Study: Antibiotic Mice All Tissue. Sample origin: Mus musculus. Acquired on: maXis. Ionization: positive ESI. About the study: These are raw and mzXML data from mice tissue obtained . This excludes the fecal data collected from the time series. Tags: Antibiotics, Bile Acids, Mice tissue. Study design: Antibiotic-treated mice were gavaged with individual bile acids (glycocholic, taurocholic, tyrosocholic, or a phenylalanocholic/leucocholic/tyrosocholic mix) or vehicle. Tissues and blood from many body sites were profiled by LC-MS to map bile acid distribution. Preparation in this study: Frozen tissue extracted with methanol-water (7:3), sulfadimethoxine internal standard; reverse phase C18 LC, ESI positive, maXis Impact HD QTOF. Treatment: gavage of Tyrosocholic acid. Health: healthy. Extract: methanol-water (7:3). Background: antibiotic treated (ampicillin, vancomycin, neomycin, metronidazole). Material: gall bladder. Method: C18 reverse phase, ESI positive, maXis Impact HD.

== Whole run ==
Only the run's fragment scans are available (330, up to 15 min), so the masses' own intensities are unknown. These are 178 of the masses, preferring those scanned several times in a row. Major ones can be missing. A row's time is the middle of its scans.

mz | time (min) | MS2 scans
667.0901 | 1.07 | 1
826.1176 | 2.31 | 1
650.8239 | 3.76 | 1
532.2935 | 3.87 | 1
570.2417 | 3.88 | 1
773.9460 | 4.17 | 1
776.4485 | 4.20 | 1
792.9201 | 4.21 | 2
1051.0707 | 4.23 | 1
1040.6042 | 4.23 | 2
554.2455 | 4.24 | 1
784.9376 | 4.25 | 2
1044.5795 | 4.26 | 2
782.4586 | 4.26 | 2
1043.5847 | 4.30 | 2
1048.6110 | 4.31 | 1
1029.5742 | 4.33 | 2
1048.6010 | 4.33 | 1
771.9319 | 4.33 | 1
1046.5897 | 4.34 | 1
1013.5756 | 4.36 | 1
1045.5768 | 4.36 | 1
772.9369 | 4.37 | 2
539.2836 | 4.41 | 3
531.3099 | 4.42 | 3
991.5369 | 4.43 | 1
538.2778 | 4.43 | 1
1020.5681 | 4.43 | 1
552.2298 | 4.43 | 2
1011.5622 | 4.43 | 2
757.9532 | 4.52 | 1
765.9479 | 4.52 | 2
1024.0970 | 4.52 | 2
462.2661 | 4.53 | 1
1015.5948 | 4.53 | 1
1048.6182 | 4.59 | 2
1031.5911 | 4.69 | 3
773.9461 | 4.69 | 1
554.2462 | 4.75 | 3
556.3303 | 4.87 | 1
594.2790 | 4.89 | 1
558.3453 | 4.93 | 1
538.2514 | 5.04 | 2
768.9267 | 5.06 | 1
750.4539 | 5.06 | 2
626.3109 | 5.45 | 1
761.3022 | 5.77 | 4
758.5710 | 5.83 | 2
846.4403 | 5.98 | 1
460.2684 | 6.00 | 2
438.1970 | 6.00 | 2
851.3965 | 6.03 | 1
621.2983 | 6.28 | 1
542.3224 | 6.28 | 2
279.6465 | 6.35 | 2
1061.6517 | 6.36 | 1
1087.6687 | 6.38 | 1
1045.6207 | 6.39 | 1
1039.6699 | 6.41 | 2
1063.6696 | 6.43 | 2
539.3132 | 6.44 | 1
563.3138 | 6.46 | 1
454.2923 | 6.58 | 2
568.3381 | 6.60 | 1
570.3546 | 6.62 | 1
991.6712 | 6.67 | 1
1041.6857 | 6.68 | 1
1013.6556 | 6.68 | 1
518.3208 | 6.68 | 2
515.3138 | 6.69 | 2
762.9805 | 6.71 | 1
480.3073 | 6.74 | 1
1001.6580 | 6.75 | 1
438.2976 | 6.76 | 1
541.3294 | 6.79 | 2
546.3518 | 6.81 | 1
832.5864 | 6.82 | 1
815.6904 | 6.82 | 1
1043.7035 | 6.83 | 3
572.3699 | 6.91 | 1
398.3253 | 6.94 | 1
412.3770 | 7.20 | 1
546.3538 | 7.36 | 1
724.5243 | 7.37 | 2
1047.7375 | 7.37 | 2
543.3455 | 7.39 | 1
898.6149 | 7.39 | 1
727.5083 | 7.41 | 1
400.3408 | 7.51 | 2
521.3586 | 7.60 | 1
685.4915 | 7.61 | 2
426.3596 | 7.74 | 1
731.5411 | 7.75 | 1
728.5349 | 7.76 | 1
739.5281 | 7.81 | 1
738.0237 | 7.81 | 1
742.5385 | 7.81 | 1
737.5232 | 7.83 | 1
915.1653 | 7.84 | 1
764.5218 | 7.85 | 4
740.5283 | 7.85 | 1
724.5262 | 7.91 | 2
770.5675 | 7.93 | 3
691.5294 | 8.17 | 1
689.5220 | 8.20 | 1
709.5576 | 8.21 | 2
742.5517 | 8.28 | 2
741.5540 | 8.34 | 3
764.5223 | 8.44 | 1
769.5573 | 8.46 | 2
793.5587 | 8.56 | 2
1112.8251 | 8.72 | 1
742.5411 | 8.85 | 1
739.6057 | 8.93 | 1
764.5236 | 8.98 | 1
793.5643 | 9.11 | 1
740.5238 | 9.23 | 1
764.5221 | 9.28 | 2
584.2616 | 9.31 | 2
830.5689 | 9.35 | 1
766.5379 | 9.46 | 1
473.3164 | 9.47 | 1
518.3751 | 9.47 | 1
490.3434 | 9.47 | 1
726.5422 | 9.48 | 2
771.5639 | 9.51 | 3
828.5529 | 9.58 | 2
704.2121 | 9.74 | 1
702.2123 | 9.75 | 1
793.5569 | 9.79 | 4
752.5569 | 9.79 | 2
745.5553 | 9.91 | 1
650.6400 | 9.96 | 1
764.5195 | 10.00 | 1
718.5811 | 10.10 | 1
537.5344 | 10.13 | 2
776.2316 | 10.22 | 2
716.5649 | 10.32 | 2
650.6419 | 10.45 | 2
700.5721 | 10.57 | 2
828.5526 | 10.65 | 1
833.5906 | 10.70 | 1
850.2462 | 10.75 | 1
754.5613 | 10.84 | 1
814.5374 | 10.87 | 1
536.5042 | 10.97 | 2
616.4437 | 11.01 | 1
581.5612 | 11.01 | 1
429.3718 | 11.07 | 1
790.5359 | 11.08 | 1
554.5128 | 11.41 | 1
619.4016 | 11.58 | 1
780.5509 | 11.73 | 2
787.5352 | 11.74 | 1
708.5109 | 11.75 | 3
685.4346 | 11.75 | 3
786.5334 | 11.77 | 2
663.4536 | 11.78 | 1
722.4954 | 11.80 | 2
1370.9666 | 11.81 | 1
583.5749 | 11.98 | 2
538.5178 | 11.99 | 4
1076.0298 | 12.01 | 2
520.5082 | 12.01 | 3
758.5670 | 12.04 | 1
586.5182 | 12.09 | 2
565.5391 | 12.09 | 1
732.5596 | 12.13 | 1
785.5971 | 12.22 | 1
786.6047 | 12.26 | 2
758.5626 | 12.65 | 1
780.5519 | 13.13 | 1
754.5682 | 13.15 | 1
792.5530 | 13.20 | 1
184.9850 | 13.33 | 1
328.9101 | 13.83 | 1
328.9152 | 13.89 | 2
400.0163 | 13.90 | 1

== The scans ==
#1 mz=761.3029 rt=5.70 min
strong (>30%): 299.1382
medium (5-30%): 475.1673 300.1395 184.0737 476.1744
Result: Tentatively Bilirubin glucuronide, C=CC1=C(C)C(=Cc2[nH]c(Cc3[nH]c(C=C4NC(=O)C(C)=C4C=C)c(C)c3CCC(=O)O)c(CCC(=O)OC3OC(C(=O)O)C(O)C(O)C3O)c2C)NC1=O or a related isomer (C39H44N4O12, [M+H]+). Likely class: Tetrapyrroles and derivatives.
Peak assignments:
299.1382 = C17H19N2O3+
476.1744 = C20H30NO12+
Ranked candidates for C39H44N4O12 [M+H]+:
Bilirubin glucuronide, C=CC1=C(C)C(=Cc2[nH]c(Cc3[nH]c(C=C4NC(=O)C(C)=C4C=C)c(C)c3CCC(=O)O)c(CCC(=O)OC3OC(C(=O)O)C(O)C(O)C3O)c2C)NC1=O, p=0.23
mono(glucosyluronic acid)bilirubin, C=CC1=C(C)C(=Cc2[nH]c(Cc3[nH]c(C=C4NC(=O)C(C)=C4C=C)c(C)c3CCC(=O)OC3OC(C(=O)O)C(O)C(O)C3O)c(CCC(=O)O)c2C)NC1=O, p=0.21
C=CC1=C(C)C(=Cc2[nH]c(Cc3[nH]c(C=C4NC(=O)C(C)=C4C=C)c(C)c3CCC(=O)O)c(CCC(=O)OC3C(O)C(O)OC(C(=O)O)C3O)c2C)NC1=O, p=0.03
C=CC1=C(C)C(=Cc2[nH]c(Cc3[nH]c(C=C4NC(=O)C(C)=C4C=C)c(C)c3CCC(=O)O)c(CCC(=O)OC3C(O)OC(C(=O)O)C(O)C3O)c2C)NC1=O, p=0.03
something else, p=0.50

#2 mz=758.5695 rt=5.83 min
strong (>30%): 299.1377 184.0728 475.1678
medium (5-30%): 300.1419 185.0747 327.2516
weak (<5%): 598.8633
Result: [M+H]+ of PC 34:2, C42H80NO8P (rule-based lipid annotation).
Peak assignments:
299.1377 = C15H24O4P+
327.2516 = C19H35O4+

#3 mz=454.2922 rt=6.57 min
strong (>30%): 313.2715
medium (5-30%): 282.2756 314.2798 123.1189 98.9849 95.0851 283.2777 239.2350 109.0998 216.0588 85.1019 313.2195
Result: Level 3: LPE 16:0 | C21H44NO7P | [M+H]+.
Peak assignments:
85.1019 = C6H13+
95.0851 = C7H11+
98.9849 = H4O4P+
109.0998 = C8H13+
239.2350 = C16H31O+
313.2715 = C19H37O3+

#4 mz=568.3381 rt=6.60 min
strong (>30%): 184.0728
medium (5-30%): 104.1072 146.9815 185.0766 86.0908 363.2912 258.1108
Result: Likely the lipid LPC 22:6 (C30H50NO7P, [M+H]+).
Peak assignments:
104.1072 = C5H14NO+

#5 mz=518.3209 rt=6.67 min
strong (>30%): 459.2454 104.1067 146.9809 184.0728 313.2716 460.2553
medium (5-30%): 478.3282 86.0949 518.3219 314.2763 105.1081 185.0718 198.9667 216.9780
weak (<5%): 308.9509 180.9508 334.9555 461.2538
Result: Level 3: C24H50NO7P | [M+Na]+ | LPC 16:0 or isomer. (lysophosphatidylcholine).
Peak assignments:
104.1067 = C5H14NO+
146.9809 = C2H5NaO4P+
313.2716 = C19H37O3+
459.2454 = C21H41NaO7P+ (loss of C3H9N)
518.3219 = C24H50NNaO7P+ precursor

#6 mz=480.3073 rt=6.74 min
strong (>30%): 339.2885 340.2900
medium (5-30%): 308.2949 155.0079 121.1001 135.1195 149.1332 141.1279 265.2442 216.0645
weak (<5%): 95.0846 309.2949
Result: [M+H]+ of LPE 18:1, C23H46NO7P (rule-based lipid annotation).
Peak assignments:
95.0846 = C7H11+
121.1001 = C9H13+
141.1279 = C9H17O+
149.1332 = C11H17+
308.2949 = C20H38NO+
339.2885 = C21H39O3+

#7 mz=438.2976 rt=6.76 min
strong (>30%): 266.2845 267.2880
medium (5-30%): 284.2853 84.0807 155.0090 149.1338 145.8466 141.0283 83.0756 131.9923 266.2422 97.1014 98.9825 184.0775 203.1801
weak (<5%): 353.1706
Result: Likely the lipid LPE O-16:1 (C21H44NO6P, [M+H]+).
Peak assignments:
84.0807 = C5H10N+
97.1014 = C7H13+
155.0090 = C3H8O5P+
203.1801 = C15H23+
266.2845 = C18H36N+

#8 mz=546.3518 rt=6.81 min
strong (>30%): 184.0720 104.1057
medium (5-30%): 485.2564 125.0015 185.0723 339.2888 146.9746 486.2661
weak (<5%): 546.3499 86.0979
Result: Lipid: LPC 20:3 (C28H52NO7P, [M+H]+).
Peak assignments:
104.1057 = C5H14NO+
339.2888 = C21H39O3+
546.3499 = C28H53NO7P+ precursor

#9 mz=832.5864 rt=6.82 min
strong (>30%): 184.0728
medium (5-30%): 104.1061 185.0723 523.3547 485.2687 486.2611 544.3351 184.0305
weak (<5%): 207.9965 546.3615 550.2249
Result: phosphatidylcholine; PC 40:7; C48H82NO8P; [M+H]+.
Peak assignments:
104.1061 = C5H14NO+
486.2611 = C24H41NO7P+
523.3547 = C30H52O5P+
544.3351 = C28H51NO7P+

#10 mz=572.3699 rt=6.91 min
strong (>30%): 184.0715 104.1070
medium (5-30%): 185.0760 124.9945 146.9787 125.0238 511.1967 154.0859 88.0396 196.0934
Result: A weak lead: LPC 22:4, C30H54NO7P, [M+H]+.
Peak assignments:
88.0396 = C3H6NO2+
104.1070 = C5H14NO+
125.0238 = C6H5O3+
154.0859 = C8H12NO2+

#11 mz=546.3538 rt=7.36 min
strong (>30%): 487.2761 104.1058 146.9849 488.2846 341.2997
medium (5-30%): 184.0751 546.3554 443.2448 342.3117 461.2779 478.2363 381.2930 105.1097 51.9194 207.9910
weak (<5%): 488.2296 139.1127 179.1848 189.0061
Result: Tentative: LPC 18:0 (C26H54NO7P, [M+Na]+). Class: lysophosphatidylcholine.
Peak assignments:
104.1058 = C5H14NO+
146.9849 = C4H4O4P+
487.2761 = C23H45NaO7P+ (loss of C3H9N)
546.3554 = C26H54NNaO7P+ precursor

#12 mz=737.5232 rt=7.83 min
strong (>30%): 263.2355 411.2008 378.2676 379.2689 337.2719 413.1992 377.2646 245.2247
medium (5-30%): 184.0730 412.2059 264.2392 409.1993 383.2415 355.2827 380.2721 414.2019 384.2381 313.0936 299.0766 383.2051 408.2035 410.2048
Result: Likely the lipid SM 36:6;O3 (C41H73N2O7P, [M+H]+). A better scan would help confirm this.
Peak assignments:
245.2247 = C18H29+
263.2355 = C18H31O+
299.0766 = C12H16N2O5P+
313.0936 = C13H18N2O5P+
337.2719 = C21H37O3+
355.2827 = C21H39O4+
409.1993 = C21H32NO5P+•
411.2008 = C20H32N2O5P+

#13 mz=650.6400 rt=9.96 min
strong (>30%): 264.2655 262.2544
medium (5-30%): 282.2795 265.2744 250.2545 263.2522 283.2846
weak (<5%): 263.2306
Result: Level 3: Cer 42:1;O2 | C42H83NO3 | [M+H]+.
Peak assignments:
282.2795 = C18H36NO+

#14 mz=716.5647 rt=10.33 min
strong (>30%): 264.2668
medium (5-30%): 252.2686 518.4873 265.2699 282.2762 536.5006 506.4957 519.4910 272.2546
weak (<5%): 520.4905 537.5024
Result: Likely the lipid HexCer 34:1;O3 (C40H77NO9, [M+H]+).
Peak assignments:
252.2686 = C17H34N+
264.2668 = C18H34N+
506.4957 = C33H64NO2+
518.4873 = C38H62+•
536.5006 = C34H66NO3+

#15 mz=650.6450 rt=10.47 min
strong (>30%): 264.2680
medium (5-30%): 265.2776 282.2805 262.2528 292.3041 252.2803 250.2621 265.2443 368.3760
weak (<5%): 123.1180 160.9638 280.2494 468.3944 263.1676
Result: [M+H]+ of Cer 18:1;O2/24:0, C42H83NO3 (rule-based lipid annotation).
Peak assignments:
262.2528 = C18H32N+
264.2680 = C18H34N+
282.2805 = C18H36NO+

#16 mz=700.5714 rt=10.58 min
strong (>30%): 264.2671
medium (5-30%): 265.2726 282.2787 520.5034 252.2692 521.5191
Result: HexCer 18:1;O2/16:0, C40H77NO8, [M+H]+; hexosylceramide by its class-specific fragments.
Peak assignments:
252.2692 = C17H34N+
264.2671 = C18H34N+
282.2787 = C18H36NO+

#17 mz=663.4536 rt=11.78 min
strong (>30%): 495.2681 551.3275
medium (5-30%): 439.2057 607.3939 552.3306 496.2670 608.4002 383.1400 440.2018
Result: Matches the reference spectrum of Tris(2,4-di-tert-butylphenyl)phosphate. Formula C42H63O4P, ion [M+H]+, structure c1(C(C)(C)C)ccc(OP(=O)(Oc2ccc(C(C)(C)C)cc2C(C)(C)C)Oc2ccc(C(C)(C)C)cc2C(C)(C)C)c(C(C)(C)C)c1. Belongs to Organic acids and derivatives > Organic phosphoric acids and derivatives.
Peak assignments:
383.1400 = C22H24O4P+
439.2057 = C26H32O4P+
495.2681 = C30H40O4P+
551.3275 = C34H48O4P+
607.3939 = C38H56O4P+ (loss of C4H8)

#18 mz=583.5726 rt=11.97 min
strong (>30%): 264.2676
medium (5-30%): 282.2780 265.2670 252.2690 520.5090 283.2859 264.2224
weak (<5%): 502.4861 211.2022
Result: A weak lead: Cer 36:1;O2, C36H71NO3, [M+NH4]+.
Peak assignments:
252.2690 = C17H34N+
264.2676 = C18H34N+
282.2780 = C18H36NO+
520.5090 = C34H66NO2+

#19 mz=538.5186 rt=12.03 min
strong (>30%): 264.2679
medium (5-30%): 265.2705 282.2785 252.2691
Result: ceramide; Cer 18:1;O2/16:0; C34H67NO3; [M+H]+.
Peak assignments:
252.2691 = C17H34N+
264.2679 = C18H34N+
282.2785 = C18H36NO+

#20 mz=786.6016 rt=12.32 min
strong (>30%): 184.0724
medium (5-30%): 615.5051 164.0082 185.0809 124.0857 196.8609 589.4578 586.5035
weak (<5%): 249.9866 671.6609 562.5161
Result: [M+H]+ of PC 36:2, C44H84NO8P (rule-based lipid annotation). Sum composition; the individual chains are not resolved.
Peak assignments:
185.0809 = C9H13O4+
562.5161 = C36H68NO3+
589.4578 = C33H66O6P+

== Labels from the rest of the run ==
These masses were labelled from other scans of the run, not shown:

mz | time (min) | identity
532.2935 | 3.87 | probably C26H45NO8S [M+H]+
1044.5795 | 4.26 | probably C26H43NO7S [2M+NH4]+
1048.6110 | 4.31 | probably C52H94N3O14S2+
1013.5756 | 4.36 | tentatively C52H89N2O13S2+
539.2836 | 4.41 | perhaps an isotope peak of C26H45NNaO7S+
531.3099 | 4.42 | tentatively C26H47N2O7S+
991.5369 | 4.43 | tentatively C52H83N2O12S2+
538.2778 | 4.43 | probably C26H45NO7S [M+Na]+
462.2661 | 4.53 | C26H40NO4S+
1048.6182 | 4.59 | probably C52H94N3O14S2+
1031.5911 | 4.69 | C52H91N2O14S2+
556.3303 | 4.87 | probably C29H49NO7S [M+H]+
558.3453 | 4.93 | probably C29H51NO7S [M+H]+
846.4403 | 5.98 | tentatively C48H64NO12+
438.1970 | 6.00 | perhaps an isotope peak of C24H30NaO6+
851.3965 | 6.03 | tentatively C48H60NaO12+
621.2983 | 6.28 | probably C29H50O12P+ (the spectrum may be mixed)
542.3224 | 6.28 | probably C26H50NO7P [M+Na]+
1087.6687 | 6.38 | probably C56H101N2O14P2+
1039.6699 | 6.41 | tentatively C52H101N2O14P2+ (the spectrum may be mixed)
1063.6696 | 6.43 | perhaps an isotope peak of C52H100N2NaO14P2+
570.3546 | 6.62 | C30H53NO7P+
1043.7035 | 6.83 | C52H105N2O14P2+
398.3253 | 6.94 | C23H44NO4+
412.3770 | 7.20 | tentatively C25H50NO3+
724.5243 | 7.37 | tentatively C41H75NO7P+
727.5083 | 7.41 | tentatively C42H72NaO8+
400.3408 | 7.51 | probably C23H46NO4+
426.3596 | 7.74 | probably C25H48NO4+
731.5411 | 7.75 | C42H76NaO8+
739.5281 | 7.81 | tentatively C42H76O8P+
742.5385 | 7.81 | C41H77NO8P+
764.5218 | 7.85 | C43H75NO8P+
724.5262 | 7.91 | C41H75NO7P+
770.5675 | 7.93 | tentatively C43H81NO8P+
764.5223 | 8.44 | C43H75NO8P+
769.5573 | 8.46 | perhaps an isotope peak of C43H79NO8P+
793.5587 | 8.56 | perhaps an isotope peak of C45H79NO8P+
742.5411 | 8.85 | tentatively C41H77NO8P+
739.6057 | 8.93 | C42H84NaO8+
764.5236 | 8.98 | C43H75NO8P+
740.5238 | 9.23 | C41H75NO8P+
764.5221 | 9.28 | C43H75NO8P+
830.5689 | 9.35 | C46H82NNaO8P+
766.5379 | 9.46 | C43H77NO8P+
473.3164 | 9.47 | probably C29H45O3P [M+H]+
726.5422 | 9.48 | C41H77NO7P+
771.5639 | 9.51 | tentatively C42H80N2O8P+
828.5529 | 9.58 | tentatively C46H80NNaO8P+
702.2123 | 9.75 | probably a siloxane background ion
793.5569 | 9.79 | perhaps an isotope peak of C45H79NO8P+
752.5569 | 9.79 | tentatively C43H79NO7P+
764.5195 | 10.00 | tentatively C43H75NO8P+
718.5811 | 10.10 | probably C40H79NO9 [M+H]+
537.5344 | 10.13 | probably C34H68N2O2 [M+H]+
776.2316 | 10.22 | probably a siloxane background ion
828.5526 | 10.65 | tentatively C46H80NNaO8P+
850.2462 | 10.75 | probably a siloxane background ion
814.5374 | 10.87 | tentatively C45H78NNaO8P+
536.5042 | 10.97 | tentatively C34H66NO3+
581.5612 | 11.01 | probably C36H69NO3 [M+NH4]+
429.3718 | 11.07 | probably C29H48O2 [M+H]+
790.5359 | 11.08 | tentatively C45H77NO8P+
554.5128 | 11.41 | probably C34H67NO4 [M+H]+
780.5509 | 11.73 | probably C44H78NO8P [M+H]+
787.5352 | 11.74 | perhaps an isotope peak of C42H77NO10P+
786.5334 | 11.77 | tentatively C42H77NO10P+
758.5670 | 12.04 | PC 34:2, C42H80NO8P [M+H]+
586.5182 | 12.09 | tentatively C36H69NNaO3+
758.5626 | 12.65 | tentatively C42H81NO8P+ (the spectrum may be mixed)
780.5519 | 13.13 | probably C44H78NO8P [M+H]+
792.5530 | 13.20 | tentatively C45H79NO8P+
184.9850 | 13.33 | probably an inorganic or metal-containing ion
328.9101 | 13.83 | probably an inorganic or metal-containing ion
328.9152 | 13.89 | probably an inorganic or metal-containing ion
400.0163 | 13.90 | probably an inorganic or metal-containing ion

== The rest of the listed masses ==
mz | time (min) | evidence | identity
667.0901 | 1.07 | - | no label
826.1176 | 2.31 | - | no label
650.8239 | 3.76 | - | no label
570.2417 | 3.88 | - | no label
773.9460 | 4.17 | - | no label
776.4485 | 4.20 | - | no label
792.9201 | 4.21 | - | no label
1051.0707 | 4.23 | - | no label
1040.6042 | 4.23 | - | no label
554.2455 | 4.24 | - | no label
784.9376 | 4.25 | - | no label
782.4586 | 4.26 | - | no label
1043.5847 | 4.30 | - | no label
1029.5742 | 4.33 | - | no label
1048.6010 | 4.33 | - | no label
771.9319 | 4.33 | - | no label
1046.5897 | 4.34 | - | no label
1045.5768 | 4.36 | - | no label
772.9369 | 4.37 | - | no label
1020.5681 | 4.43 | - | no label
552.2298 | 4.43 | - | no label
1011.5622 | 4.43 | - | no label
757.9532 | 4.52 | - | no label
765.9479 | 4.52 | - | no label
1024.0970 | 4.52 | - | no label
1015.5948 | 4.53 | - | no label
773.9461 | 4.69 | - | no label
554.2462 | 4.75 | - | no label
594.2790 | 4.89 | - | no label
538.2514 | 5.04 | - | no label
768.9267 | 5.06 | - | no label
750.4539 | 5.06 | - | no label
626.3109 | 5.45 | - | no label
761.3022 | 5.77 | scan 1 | tentatively Bilirubin glucuronide or an isomer, C39H44N4O12 [M+H]+
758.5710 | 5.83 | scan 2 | PC 34:2, C42H80NO8P [M+H]+
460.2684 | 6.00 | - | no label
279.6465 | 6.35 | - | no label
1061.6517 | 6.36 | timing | probably [2M+Na]+ of the molecule that gives 542.3224 (C26H50NO7P)
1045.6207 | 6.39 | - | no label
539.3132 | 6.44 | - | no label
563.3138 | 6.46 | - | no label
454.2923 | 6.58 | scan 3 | LPE 16:0, C21H44NO7P [M+H]+
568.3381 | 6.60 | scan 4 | likely LPC 22:6, C30H50NO7P [M+H]+
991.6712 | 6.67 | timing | probably [2M+H]+ of the molecule that gives 518.3208 (tentatively LPC 16:0 or an isomer)
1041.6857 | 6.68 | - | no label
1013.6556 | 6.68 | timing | probably [2M+Na]+ of the molecule that gives 518.3208 (tentatively LPC 16:0 or an isomer)
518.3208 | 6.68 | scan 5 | tentatively LPC 16:0 or an isomer, C24H50NO7P [M+Na]+
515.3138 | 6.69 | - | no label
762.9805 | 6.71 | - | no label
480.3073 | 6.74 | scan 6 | LPE 18:1, C23H46NO7P [M+H]+
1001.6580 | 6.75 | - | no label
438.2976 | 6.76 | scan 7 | likely LPE O-16:1, C21H44NO6P [M+H]+
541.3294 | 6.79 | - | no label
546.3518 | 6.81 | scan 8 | LPC 20:3, C28H52NO7P [M+H]+
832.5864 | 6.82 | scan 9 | PC 40:7, C48H82NO8P [M+H]+
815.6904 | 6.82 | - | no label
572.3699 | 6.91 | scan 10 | tentatively LPC 22:4, C30H54NO7P [M+H]+
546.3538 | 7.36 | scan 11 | tentatively LPC 18:0 or an isomer, C26H54NO7P [M+Na]+
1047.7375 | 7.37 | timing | probably [2M+H]+ of the molecule that gives 546.3538 (tentatively LPC 18:0 or an isomer)
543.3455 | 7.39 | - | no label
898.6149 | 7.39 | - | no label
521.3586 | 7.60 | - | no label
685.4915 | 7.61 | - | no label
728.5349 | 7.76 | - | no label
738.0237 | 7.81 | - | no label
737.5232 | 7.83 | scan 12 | likely SM 36:6;O3, C41H73N2O7P [M+H]+
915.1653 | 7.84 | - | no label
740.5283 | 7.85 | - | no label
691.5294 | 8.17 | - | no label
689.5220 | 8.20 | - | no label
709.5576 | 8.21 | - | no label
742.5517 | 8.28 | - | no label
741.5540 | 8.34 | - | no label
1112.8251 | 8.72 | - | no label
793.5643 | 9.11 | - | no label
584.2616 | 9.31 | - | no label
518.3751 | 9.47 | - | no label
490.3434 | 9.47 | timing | probably [M+NH4]+ of the molecule that gives 473.3164 (C29H45O3P)
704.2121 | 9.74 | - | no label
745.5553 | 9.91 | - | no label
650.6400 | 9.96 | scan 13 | Cer 42:1;O2, C42H83NO3 [M+H]+
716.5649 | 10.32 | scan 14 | likely HexCer 34:1;O3, C40H77NO9 [M+H]+
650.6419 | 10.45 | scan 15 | Cer 18:1;O2/24:0, C42H83NO3 [M+H]+
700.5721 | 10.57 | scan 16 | HexCer 18:1;O2/16:0, C40H77NO8 [M+H]+
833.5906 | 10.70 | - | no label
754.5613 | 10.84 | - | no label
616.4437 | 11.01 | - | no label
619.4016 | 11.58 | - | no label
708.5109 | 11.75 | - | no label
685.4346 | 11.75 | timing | probably [M+Na]+ of the molecule that gives 663.4536 (putatively Tris(2,4-di-tert-butylphenyl)phosphate), usually a lab contaminant
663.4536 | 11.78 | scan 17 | putatively Tris(2,4-di-tert-butylphenyl)phosphate, C42H63O4P [M+H]+, usually a lab contaminant
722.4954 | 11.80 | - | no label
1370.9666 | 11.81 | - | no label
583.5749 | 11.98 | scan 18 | tentatively Cer 36:1;O2, C36H71NO3 [M+NH4]+
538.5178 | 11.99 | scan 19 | Cer 18:1;O2/16:0, C34H67NO3 [M+H]+
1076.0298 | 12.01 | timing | probably [2M+H]+ of the molecule that gives 538.5178 (Cer 18:1;O2/16:0)
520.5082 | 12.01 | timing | probably [M+H-H2O]+ of the molecule that gives 538.5178 (Cer 18:1;O2/16:0)
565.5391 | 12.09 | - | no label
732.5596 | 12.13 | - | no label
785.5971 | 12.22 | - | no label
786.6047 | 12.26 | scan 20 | PC 36:2, C44H84NO8P [M+H]+
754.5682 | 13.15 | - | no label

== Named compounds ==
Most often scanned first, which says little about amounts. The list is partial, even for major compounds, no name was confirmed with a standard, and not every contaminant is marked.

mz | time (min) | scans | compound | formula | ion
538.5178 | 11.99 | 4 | Cer 18:1;O2/16:0 | C34H67NO3 | [M+H]+
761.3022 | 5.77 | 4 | tentatively Bilirubin glucuronide or an isomer | C39H44N4O12 | [M+H]+
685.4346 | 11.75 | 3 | putatively Tris(2,4-di-tert-butylphenyl)phosphate, usually a lab contaminant | C42H63O4P | probably [M+Na]+
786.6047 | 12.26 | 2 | PC 36:2 | C44H84NO8P | [M+H]+
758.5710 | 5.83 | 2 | PC 34:2 | C42H80NO8P | [M+H]+
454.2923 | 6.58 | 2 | LPE 16:0 | C21H44NO7P | [M+H]+
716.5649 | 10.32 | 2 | likely HexCer 34:1;O3 | C40H77NO9 | [M+H]+
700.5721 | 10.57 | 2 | HexCer 18:1;O2/16:0 | C40H77NO8 | [M+H]+
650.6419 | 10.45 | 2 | Cer 18:1;O2/24:0 | C42H83NO3 | [M+H]+
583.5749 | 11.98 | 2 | tentatively Cer 36:1;O2 | C36H71NO3 | [M+NH4]+
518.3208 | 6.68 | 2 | tentatively LPC 16:0 or an isomer | C24H50NO7P | [M+Na]+
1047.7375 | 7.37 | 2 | tentatively LPC 18:0 or an isomer | C26H54NO7P | probably [2M+H]+
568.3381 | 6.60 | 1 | likely LPC 22:6 | C30H50NO7P | [M+H]+
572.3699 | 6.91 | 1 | tentatively LPC 22:4 | C30H54NO7P | [M+H]+
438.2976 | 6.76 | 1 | likely LPE O-16:1 | C21H44NO6P | [M+H]+
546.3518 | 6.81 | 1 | LPC 20:3 | C28H52NO7P | [M+H]+
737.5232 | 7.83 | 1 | likely SM 36:6;O3 | C41H73N2O7P | [M+H]+
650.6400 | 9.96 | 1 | Cer 42:1;O2 | C42H83NO3 | [M+H]+
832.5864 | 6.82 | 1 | PC 40:7 | C48H82NO8P | [M+H]+
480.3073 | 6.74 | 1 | LPE 18:1 | C23H46NO7P | [M+H]+